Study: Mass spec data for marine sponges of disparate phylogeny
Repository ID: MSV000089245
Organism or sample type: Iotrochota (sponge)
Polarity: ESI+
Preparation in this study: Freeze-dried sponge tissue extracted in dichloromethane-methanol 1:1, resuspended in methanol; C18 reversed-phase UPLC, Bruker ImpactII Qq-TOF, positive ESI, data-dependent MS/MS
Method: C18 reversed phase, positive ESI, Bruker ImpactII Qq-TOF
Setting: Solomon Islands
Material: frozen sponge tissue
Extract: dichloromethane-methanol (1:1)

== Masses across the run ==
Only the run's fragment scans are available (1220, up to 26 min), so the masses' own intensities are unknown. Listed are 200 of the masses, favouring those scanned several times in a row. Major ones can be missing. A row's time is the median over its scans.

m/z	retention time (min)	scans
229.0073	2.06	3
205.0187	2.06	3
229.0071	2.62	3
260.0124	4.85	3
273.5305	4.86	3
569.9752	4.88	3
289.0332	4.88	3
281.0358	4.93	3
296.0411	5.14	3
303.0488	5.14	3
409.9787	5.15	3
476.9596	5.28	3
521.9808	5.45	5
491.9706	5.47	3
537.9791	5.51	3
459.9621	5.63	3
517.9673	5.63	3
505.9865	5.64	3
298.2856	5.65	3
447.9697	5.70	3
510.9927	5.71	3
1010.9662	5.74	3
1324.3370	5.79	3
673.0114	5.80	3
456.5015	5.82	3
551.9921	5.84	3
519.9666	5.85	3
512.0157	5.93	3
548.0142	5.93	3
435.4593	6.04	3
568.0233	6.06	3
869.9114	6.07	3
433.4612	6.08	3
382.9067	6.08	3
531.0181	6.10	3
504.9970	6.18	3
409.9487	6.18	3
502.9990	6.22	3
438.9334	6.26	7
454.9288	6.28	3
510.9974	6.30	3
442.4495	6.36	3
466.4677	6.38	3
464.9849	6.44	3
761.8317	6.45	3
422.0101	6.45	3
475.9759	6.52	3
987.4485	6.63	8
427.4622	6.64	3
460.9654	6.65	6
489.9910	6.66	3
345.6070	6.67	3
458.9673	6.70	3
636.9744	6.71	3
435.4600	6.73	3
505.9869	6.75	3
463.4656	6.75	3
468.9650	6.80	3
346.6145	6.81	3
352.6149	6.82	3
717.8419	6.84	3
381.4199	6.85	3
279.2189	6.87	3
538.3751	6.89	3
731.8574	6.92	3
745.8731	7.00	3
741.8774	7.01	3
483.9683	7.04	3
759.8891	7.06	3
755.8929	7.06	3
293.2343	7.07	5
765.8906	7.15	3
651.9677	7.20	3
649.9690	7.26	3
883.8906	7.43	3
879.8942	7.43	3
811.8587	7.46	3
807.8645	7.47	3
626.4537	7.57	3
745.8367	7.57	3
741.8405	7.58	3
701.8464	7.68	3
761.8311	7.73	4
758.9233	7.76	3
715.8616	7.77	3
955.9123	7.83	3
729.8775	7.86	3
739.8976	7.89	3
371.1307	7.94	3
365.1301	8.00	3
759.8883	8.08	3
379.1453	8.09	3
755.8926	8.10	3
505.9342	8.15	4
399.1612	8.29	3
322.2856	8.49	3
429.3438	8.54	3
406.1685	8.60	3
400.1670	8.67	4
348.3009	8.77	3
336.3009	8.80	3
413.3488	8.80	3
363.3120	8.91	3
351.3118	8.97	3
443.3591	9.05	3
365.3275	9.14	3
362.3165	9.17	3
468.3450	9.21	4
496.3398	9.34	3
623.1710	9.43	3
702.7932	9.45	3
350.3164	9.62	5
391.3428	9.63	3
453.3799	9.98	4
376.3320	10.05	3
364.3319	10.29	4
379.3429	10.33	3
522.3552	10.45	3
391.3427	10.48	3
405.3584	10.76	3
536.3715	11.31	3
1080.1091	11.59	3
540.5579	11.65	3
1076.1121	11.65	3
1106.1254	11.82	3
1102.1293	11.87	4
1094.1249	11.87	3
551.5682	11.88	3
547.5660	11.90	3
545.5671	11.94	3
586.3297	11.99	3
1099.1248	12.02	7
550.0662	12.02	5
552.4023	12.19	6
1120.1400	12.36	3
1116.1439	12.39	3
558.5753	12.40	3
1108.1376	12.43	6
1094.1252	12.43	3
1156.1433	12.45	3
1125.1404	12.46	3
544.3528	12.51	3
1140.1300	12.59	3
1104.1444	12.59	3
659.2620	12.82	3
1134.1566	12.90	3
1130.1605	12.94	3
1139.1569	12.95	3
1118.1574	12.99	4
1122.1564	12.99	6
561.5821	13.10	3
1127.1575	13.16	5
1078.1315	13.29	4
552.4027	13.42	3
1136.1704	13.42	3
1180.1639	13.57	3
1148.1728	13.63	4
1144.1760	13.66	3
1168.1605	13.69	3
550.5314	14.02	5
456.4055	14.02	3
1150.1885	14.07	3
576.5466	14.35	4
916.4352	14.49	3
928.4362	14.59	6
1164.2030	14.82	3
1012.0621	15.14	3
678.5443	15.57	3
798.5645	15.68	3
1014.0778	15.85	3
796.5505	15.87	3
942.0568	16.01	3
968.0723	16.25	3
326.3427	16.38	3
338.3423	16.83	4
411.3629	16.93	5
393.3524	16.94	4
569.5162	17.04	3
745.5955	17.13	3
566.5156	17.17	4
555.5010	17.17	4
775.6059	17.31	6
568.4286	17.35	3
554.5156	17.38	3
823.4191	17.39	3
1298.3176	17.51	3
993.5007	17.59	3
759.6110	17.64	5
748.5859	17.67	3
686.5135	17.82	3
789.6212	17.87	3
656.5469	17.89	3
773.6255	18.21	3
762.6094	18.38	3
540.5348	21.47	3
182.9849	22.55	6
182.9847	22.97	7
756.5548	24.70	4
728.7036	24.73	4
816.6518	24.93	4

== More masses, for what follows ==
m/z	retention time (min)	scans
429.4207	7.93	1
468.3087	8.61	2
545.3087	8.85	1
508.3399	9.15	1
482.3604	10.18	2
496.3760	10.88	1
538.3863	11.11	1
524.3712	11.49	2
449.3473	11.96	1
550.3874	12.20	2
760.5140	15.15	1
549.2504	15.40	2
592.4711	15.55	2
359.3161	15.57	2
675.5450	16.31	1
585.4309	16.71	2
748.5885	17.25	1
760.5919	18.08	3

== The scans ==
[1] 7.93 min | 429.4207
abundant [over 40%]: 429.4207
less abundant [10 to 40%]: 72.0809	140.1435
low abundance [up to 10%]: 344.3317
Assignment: Tentatively CC(C)=CCNCCCCN(CC=C(C)C)CC1C(C)=CCC2C(C)(C)CCCC12C (C29H52N2, [M+H]+). This scan alone may not settle the call. Estimated probability 0.67.
Ranked candidates for C29H52N2 [M+H]+: CC(C)=CCNCCCCN(CC=C(C)C)CC1C(C)=CCC2C(C)(C)CCCC12C (0.67) | none of these (0.33)
Annotated peaks: m/z 72.0809 C4H10N+ | m/z 140.1435 C9H18N+ | m/z 344.3317 C24H42N+ | m/z 429.4207 precursor

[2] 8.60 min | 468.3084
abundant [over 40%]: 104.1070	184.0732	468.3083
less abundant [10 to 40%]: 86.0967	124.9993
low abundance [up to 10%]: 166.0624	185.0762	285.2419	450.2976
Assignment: Lipid: LPC 14:0 (C22H46NO7P, [M+H]+).
Annotated peaks: m/z 86.0967 C5H12N+ | m/z 104.1070 C5H14NO+ | m/z 124.9993 C2H6O4P+ | m/z 166.0624 C5H13NO3P+ | m/z 184.0732 C5H15NO4P+ | m/z 450.2976 C22H45NO6P+ | m/z 468.3083 precursor

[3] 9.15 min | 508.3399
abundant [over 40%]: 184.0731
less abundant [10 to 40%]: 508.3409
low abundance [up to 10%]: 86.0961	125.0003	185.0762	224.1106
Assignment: Probably LPC 17:1, C25H50NO7P, as [M+H]+. Estimated probability 0.82.
Annotated peaks: m/z 86.0961 C5H12N+ | m/z 125.0003 C2H6O4P+ | m/z 184.0731 C5H15NO4P+ | m/z 508.3409 precursor

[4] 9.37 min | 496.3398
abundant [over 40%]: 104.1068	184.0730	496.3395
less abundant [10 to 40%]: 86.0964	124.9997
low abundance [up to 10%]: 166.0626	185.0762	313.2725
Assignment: Level 3: LPC 16:0 | C24H50NO7P | [M+H]+. The spectrum gives chain length, not branching or attachment site.
Annotated peaks: m/z 86.0964 C5H12N+ | m/z 104.1068 C5H14NO+ | m/z 124.9997 C2H6O4P+ | m/z 184.0730 C5H15NO4P+ | m/z 496.3395 precursor

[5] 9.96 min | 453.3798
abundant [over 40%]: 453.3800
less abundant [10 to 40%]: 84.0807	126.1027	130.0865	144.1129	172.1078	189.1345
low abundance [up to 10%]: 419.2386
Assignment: A weak lead: FA 18:1 amide of homoarginine, C25H48N4O3, [M+H]+. Estimated probability 0.65.
Annotated peaks: m/z 84.0807 C5H10N+ | m/z 126.1027 C6H12N3+ | m/z 130.0865 C6H12NO2+ | m/z 144.1129 C6H14N3O+ | m/z 172.1078 C7H14N3O2+ | m/z 189.1345 C7H17N4O2+ | m/z 453.3800 precursor

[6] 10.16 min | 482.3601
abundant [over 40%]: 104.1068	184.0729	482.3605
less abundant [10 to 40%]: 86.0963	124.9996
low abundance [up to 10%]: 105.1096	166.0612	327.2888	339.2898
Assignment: [M+H]+ of LPC O-16:0, C24H52NO6P; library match, given at the level the spectrum supports. Compound class: ether lysophosphatidylcholine.
Annotated peaks: m/z 86.0963 C5H12N+ | m/z 104.1068 C5H14NO+ | m/z 124.9996 C2H6O4P+ | m/z 184.0729 C5H15NO4P+ | m/z 482.3605 precursor

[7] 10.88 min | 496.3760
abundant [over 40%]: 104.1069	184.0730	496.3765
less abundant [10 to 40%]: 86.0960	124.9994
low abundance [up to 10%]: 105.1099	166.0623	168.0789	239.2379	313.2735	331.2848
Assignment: Probably LPC O-17:0, C25H54NO6P, as [M+H]+. Estimated probability 0.79.
Annotated peaks: m/z 86.0960 C5H12N+ | m/z 104.1069 C5H14NO+ | m/z 124.9994 C2H6O4P+ | m/z 166.0623 C5H13NO3P+ | m/z 168.0789 C5H15NO3P+ | m/z 184.0730 C5H15NO4P+ | m/z 313.2735 C19H37O3+ | m/z 496.3765 precursor

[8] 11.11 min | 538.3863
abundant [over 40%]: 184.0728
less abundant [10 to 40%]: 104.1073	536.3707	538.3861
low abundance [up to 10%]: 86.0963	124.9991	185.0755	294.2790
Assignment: lysophosphatidylcholine; LPC 19:0; C27H56NO7P; [M+H]+.
Annotated peaks: m/z 86.0963 C5H12N+ | m/z 104.1073 C5H14NO+ | m/z 124.9991 C2H6O4P+ | m/z 184.0728 C5H15NO4P+ | m/z 294.2790 C19H36NO+ | m/z 538.3861 precursor

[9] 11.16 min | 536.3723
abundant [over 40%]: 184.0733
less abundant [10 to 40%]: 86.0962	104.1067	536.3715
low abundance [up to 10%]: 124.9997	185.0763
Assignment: Level 3: LPC 19:1 | C27H54NO7P | [M+H]+. Double-bond position and branching are not determined.
Annotated peaks: m/z 86.0962 C5H12N+ | m/z 104.1067 C5H14NO+ | m/z 124.9997 C2H6O4P+ | m/z 184.0733 C5H15NO4P+ | m/z 536.3715 precursor

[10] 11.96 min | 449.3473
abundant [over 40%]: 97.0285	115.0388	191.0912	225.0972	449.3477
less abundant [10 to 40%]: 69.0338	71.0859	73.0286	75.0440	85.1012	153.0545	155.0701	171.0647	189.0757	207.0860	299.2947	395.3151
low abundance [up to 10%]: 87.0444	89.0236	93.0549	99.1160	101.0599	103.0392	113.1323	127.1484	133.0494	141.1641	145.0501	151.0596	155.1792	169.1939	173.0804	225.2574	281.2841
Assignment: Tentatively CCCCCCCCCCCCCCCCOCC(O)COC1C(O)C(O)C(O)C1O or a related isomer (C24H48O7, [M+H]+). Estimated probability 0.50.
Ranked candidates for C24H48O7 [M+H]+: CCCCCCCCCCCCCCCCOCC(O)COC1C(O)C(O)C(O)C1O (0.21) | CCCCCC(C)CCCCCCCCCOCC(O)COC1C(O)C(O)C(O)C1O (0.05) | none of these (0.74)
Annotated peaks: m/z 69.0338 C4H5O+ | m/z 71.0859 C5H11+ | m/z 73.0286 C3H5O2+ | m/z 75.0440 C3H7O2+ | m/z 85.1012 C6H13+ | m/z 87.0444 C4H7O2+ | m/z 89.0236 C3H5O3+ | m/z 93.0549 C3H9O3+ | m/z 97.0285 C5H5O2+ | m/z 99.1160 C7H15+ | m/z 101.0599 C5H9O2+ | m/z 103.0392 C4H7O3+ | m/z 113.1323 C8H17+ | m/z 115.0388 C5H7O3+ | m/z 127.1484 C9H19+ | m/z 133.0494 C5H9O4+ | m/z 141.1641 C10H21+ | m/z 145.0501 C6H9O4+ | m/z 151.0596 C5H11O5+ | m/z 153.0545 C8H9O3+ | m/z 155.0701 C8H11O3+ | m/z 155.1792 C11H23+ | m/z 169.1939 C12H25+ | m/z 171.0647 C8H11O4+ | m/z 173.0804 C8H13O4+ | m/z 189.0757 C8H13O5+ | m/z 191.0912 C8H15O5+ | m/z 207.0860 C8H15O6+ | m/z 225.0972 C8H17O7+ | m/z 225.2574 C16H33+ | m/z 281.2841 C19H37O+ | m/z 299.2947 C19H39O2+ | m/z 395.3151 C24H43O4+ | m/z 449.3477 precursor

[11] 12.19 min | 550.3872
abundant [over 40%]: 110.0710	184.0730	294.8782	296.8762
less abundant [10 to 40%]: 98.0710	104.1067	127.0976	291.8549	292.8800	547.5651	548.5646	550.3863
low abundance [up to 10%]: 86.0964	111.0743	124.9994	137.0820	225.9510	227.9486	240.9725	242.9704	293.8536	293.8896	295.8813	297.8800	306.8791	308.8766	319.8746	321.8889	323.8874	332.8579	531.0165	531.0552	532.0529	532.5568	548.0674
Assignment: Level 3: LPC 20:1 | C28H56NO7P | [M+H]+.
Annotated peaks: m/z 86.0964 C5H12N+ | m/z 104.1067 C5H14NO+ | m/z 124.9994 C2H6O4P+ | m/z 184.0730 C5H15NO4P+ | m/z 550.3863 precursor

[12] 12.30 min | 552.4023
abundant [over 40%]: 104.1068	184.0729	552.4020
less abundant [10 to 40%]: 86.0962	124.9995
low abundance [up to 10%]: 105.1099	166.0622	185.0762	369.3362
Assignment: Lipid: LPC 20:0 (C28H58NO7P, [M+H]+).
Annotated peaks: m/z 86.0962 C5H12N+ | m/z 104.1068 C5H14NO+ | m/z 124.9995 C2H6O4P+ | m/z 184.0729 C5H15NO4P+ | m/z 552.4020 precursor

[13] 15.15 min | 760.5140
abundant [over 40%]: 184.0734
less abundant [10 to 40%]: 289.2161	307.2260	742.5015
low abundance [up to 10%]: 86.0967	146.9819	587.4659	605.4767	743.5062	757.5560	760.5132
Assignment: Probably PS 34:2, C40H74NO10P, as [M+H]+. Estimated probability 0.81.
Annotated peaks: m/z 86.0967 C5H12N+ | m/z 184.0734 C5H15NO4P+ | m/z 289.2161 C19H29O2+ | m/z 307.2260 C19H31O3+ | m/z 587.4659 C37H63O5+ | m/z 605.4767 C37H65O6+ | m/z 742.5015 C40H73NO9P+ | m/z 760.5132 precursor

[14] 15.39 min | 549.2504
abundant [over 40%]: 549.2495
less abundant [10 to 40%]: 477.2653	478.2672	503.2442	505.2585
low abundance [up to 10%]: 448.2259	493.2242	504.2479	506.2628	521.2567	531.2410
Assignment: Tentatively C=Cc1c(C)c2cc3nc4c5c6nc(cc7[nH]c(cc1[nH]2)c(C)c7CC)C(C)=C6C(=O)OC5(O)C(=O)CCC4C3C or a related isomer (C33H32N4O4, [M+H]+). Estimated probability 0.51. Class: Tetrapyrroles and derivatives.
Ranked candidates for C33H32N4O4 [M+H]+: C=Cc1c(C)c2cc3nc4c5c6nc(cc7[nH]c(cc1[nH]2)c(C)c7CC)C(C)=C6C(=O)OC5(O)C(=O)CCC4C3C (0.35) | C=CC1=C(C)c2cc3[nH]c(c4c5[nH]c(cc6nc(cc1n2)C(C)=C6CC)c(C)c5C(=O)OC4=O)C(CCC=O)C3C (in silico) (0.04) | none of these (0.61)
Annotated peaks: m/z 448.2259 C31H30NO2+ | m/z 477.2653 C31H33N4O+ | m/z 503.2442 C32H31N4O2+ | m/z 505.2585 C32H33N4O2+ | m/z 549.2495 precursor

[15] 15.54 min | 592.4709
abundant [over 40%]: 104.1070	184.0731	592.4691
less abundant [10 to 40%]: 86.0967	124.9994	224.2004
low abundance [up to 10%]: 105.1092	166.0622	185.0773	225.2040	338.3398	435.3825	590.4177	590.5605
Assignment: Tentative: LPC O-24:1 (C32H66NO6P, [M+H]+). Belongs to ether lysophosphatidylcholine.
Annotated peaks: m/z 86.0967 C5H12N+ | m/z 104.1070 C5H14NO+ | m/z 124.9994 C2H6O4P+ | m/z 166.0622 C5H13NO3P+ | m/z 184.0731 C5H15NO4P+ | m/z 592.4691 precursor

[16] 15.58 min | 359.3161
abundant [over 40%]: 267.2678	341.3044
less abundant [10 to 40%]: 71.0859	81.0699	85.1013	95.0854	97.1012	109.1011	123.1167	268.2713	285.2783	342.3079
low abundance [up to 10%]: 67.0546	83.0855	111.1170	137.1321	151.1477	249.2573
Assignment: C21H42O4, [M+H]+: MG 18:0 or an isomer (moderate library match). (monoacylglycerol).
Annotated peaks: m/z 67.0546 C5H7+ | m/z 71.0859 C5H11+ | m/z 81.0699 C6H9+ | m/z 83.0855 C6H11+ | m/z 85.1013 C6H13+ | m/z 95.0854 C7H11+ | m/z 97.1012 C7H13+ | m/z 109.1011 C8H13+ | m/z 111.1170 C8H15+ | m/z 123.1167 C9H15+ | m/z 137.1321 C10H17+ | m/z 151.1477 C11H19+ | m/z 249.2573 C18H33+ | m/z 267.2678 C18H35O+ | m/z 285.2783 C18H37O2+ | m/z 341.3044 C21H41O3+

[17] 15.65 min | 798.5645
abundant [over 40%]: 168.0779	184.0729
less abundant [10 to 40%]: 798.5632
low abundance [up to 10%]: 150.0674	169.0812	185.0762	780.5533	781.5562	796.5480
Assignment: Probably PC 36:4;O, C44H80NO9P, as [M+H]+. Estimated probability 0.74.
Annotated peaks: m/z 168.0779 C5H15NO3P+ | m/z 184.0729 C5H15NO4P+ | m/z 780.5533 C44H79NO8P+ | m/z 798.5632 precursor

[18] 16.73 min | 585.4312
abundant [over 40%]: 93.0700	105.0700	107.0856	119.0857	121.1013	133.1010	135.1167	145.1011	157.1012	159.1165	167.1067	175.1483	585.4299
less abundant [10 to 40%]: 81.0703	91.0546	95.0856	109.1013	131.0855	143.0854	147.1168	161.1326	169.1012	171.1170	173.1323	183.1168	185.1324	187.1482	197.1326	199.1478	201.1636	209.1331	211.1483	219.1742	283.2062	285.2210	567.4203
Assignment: C40H56O3, [M+H]+: Antheraxanthin or an isomer (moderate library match). C(=CC=C(C)C=CC1=C(C)CC(O)CC1(C)C)C(C)=CC=CC=C(C)C=CC=C(C)C=CC12OC1(C)CC(O)CC2(C)C. Belongs to Lipids and lipid-like molecules / Prenol lipids.
Annotated peaks: m/z 93.0700 C7H9+ | m/z 95.0856 C7H11+ | m/z 105.0700 C8H9+ | m/z 107.0856 C8H11+ | m/z 109.1013 C8H13+ | m/z 119.0857 C9H11+ | m/z 121.1013 C9H13+ | m/z 131.0855 C10H11+ | m/z 133.1010 C10H13+ | m/z 135.1167 C10H15+ | m/z 143.0854 C11H11+ | m/z 145.1011 C11H13+ | m/z 147.1168 C11H15+ | m/z 157.1012 C12H13+ | m/z 159.1165 C12H15+ | m/z 161.1326 C12H17+ | m/z 169.1012 C13H13+ | m/z 171.1170 C13H15+ | m/z 173.1323 C13H17+ | m/z 175.1483 C13H19+ | m/z 183.1168 C14H15+ | m/z 185.1324 C14H17+ | m/z 187.1482 C14H19+ | m/z 197.1326 C15H17+ | m/z 199.1478 C15H19+ | m/z 201.1636 C15H21+ | m/z 211.1483 C16H19+ | m/z 585.4299 precursor

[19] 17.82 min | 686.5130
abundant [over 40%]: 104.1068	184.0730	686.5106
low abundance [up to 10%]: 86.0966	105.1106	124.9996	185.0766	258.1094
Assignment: [M+H]+ of PC O-30:3, C38H72NO7P (rule-based lipid annotation). Sum composition; the individual chains are not resolved.
Annotated peaks: m/z 86.0966 C5H12N+ | m/z 104.1068 C5H14NO+ | m/z 124.9996 C2H6O4P+ | m/z 184.0730 C5H15NO4P+ | m/z 258.1094 C8H21NO6P+ | m/z 686.5106 precursor

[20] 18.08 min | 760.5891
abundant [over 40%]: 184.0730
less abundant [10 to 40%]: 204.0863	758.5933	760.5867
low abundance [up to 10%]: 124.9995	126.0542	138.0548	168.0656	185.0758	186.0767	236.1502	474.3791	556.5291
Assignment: Fragments are those of a phosphatidylcholine. Mass fits PC 34:1, C42H82NO8P, as [M+H]+.
Annotated peaks: m/z 126.0542 C6H8NO2+ | m/z 138.0548 C7H8NO2+ | m/z 168.0656 C8H10NO3+ | m/z 184.0730 C5H15NO4P+ | m/z 204.0863 C8H14NO5+ | m/z 556.5291 C34H70NO4+ | m/z 760.5867 precursor

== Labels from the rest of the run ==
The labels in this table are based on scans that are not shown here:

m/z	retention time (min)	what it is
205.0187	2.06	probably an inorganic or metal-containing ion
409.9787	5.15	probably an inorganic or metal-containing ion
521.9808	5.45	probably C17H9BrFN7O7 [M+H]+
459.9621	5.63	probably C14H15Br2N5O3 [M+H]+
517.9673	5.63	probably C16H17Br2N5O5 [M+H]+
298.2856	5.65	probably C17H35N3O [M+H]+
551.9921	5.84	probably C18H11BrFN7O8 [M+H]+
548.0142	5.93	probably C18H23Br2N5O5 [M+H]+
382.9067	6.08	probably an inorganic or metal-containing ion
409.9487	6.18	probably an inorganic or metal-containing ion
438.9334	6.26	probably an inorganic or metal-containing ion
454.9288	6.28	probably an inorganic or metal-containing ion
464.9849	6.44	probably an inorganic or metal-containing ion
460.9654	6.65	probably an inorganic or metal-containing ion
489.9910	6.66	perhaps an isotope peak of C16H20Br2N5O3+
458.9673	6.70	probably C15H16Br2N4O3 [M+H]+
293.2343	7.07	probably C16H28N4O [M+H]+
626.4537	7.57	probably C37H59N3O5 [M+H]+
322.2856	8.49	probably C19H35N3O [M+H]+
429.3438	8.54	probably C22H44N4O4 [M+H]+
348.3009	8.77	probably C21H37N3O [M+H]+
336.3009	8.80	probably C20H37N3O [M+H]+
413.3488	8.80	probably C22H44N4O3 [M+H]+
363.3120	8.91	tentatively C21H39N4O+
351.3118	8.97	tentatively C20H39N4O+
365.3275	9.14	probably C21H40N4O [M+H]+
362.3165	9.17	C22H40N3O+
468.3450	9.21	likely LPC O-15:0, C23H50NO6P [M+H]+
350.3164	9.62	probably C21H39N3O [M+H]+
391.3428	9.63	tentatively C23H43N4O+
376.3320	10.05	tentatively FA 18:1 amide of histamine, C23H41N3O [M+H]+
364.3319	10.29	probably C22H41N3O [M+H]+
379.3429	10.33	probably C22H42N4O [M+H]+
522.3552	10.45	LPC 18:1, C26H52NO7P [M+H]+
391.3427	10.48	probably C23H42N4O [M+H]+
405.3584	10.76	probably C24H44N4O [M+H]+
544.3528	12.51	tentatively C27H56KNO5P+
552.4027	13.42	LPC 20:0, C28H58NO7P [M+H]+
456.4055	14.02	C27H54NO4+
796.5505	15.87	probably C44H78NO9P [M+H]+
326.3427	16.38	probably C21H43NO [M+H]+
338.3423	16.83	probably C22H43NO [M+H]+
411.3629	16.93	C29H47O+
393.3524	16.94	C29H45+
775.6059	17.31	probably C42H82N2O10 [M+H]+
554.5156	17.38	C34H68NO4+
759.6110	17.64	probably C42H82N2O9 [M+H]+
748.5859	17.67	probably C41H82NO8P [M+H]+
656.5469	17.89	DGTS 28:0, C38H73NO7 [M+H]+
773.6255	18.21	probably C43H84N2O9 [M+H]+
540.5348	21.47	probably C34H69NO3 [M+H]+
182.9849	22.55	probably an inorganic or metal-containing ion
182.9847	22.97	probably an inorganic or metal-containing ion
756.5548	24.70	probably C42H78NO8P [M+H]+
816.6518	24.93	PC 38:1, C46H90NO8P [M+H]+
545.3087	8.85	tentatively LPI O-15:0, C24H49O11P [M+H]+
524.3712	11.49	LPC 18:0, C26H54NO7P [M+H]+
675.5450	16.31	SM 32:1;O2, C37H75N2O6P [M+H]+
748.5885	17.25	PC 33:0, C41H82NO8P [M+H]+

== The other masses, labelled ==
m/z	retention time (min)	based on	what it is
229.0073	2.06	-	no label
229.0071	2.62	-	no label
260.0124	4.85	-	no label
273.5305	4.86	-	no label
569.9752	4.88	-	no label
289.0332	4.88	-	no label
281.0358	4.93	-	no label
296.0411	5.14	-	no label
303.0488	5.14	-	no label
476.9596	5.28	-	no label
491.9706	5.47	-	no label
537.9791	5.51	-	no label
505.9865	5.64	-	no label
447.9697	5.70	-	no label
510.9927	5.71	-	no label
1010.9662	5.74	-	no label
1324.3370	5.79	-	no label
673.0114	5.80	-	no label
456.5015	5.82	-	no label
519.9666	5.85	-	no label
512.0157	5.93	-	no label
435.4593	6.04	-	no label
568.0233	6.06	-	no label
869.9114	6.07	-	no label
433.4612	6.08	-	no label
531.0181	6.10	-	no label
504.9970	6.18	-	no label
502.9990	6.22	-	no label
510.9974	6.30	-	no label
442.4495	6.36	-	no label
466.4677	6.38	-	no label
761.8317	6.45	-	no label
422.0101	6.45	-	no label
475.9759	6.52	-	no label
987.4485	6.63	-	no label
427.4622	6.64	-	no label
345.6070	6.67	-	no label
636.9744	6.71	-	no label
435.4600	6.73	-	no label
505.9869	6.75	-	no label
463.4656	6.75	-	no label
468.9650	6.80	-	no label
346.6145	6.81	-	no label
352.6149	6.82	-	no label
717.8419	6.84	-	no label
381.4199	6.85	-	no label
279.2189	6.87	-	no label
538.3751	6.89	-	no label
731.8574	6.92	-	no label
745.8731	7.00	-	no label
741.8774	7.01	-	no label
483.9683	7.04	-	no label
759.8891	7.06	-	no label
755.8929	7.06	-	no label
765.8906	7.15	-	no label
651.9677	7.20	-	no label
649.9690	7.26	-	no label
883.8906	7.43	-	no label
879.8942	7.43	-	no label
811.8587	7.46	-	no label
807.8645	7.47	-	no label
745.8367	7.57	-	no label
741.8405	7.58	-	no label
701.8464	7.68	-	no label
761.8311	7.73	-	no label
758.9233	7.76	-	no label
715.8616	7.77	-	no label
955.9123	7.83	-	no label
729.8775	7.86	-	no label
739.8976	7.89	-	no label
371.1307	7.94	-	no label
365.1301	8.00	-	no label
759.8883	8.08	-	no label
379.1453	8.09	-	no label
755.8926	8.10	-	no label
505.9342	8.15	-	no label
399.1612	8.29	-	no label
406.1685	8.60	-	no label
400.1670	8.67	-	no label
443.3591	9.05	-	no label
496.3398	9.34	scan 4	LPC 16:0, C24H50NO7P [M+H]+
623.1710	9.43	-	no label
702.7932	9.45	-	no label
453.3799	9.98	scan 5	tentatively FA 18:1 amide of homoarginine, C25H48N4O3 [M+H]+
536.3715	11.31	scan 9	LPC 19:1, C27H54NO7P [M+H]+
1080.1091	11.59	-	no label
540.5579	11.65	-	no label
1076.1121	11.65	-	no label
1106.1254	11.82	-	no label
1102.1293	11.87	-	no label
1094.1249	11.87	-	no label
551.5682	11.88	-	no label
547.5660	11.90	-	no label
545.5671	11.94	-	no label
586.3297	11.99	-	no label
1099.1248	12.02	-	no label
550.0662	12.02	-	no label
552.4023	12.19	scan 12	LPC 20:0, C28H58NO7P [M+H]+
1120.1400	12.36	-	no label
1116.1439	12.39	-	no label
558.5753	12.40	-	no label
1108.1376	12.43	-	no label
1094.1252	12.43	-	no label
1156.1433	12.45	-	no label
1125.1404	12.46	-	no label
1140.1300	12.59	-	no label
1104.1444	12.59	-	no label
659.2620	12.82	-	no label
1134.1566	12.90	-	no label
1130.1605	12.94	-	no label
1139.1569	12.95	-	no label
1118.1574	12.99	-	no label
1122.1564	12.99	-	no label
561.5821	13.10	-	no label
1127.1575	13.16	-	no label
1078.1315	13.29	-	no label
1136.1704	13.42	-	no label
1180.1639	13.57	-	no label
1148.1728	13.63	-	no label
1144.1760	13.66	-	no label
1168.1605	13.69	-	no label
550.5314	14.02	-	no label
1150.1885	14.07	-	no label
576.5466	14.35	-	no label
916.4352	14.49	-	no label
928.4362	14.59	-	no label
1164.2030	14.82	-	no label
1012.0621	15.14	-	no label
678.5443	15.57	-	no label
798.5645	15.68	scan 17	likely PC 36:4;O, C44H80NO9P [M+H]+
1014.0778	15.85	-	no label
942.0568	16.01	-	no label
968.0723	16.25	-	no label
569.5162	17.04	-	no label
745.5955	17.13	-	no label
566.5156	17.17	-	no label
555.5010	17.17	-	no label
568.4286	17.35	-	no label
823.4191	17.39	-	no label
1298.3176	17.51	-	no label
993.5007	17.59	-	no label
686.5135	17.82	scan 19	PC O-30:3, C38H72NO7P [M+H]+
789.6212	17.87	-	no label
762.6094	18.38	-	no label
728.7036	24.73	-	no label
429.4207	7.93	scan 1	tentatively CC(C)=CCNCCCCN(CC=C(C)C)CC1C(C)=CCC2C(C)(C)CCCC12C, C29H52N2 [M+H]+
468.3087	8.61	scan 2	LPC 14:0, C22H46NO7P [M+H]+
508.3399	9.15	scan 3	likely LPC 17:1, C25H50NO7P [M+H]+
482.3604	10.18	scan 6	putatively LPC O-16:0, C24H52NO6P [M+H]+
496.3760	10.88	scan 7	likely LPC O-17:0, C25H54NO6P [M+H]+
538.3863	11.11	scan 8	LPC 19:0, C27H56NO7P [M+H]+
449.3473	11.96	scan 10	tentatively CCCCCCCCCCCCCCCCOCC(O)COC1C(O)C(O)C(O)C1O or an isomer, C24H48O7 [M+H]+
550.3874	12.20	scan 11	LPC 20:1, C28H56NO7P [M+H]+
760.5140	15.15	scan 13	likely PS 34:2, C40H74NO10P [M+H]+
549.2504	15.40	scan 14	tentatively C=Cc1c(C)c2cc3nc4c5c6nc(cc7[nH]c(cc1[nH]2)c(C)c7CC)C(C)=C6C(=O)OC5(O)C(=O)CCC4C3C or an isomer, C33H32N4O4 [M+H]+
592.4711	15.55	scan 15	tentatively LPC O-24:1 or an isomer, C32H66NO6P [M+H]+
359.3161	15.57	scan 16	tentatively MG 18:0 or an isomer, C21H42O4 [M+H]+
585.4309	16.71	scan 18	tentatively Antheraxanthin or an isomer, C40H56O3 [M+H]+
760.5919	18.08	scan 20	PC 34:1, C42H82NO8P [M+H]+

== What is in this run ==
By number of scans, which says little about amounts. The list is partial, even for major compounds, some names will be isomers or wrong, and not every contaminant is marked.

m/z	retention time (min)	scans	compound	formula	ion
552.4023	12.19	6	LPC 20:0	C28H58NO7P	[M+H]+
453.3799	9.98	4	tentatively FA 18:1 amide of homoarginine	C25H48N4O3	[M+H]+
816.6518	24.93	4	PC 38:1	C46H90NO8P	[M+H]+
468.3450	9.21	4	likely LPC O-15:0	C23H50NO6P	[M+H]+
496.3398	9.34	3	LPC 16:0	C24H50NO7P	[M+H]+
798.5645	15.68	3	likely PC 36:4;O	C44H80NO9P	[M+H]+
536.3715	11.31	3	LPC 19:1	C27H54NO7P	[M+H]+
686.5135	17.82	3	PC O-30:3	C38H72NO7P	[M+H]+
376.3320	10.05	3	tentatively FA 18:1 amide of histamine	C23H41N3O	[M+H]+
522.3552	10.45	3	LPC 18:1	C26H52NO7P	[M+H]+
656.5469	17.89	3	DGTS 28:0	C38H73NO7	[M+H]+
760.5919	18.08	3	PC 34:1	C42H82NO8P	[M+H]+
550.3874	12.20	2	LPC 20:1	C28H56NO7P	[M+H]+
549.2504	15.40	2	tentatively C=Cc1c(C)c2cc3nc4c5c6nc(cc7[nH]c(cc1[nH]2)c(C)c7CC)C(C)=C6C(=O)OC5(O)C(=O)CCC4C3C or an isomer	C33H32N4O4	[M+H]+
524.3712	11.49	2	LPC 18:0	C26H54NO7P	[M+H]+
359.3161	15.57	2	tentatively MG 18:0 or an isomer	C21H42O4	[M+H]+
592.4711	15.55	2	tentatively LPC O-24:1 or an isomer	C32H66NO6P	[M+H]+
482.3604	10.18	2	putatively LPC O-16:0	C24H52NO6P	[M+H]+
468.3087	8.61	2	LPC 14:0	C22H46NO7P	[M+H]+
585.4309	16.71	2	tentatively Antheraxanthin or an isomer	C40H56O3	[M+H]+
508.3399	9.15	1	likely LPC 17:1	C25H50NO7P	[M+H]+
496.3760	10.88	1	likely LPC O-17:0	C25H54NO6P	[M+H]+
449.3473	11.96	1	tentatively CCCCCCCCCCCCCCCCOCC(O)COC1C(O)C(O)C(O)C1O or an isomer	C24H48O7	[M+H]+
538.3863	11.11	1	LPC 19:0	C27H56NO7P	[M+H]+
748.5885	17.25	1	PC 33:0	C41H82NO8P	[M+H]+
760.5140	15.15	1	likely PS 34:2	C40H74NO10P	[M+H]+
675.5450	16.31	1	SM 32:1;O2	C37H75N2O6P	[M+H]+
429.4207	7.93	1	tentatively CC(C)=CCNCCCCN(CC=C(C)C)CC1C(C)=CCC2C(C)(C)CCCC12C	C29H52N2	[M+H]+
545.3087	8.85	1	tentatively LPI O-15:0	C24H49O11P	[M+H]+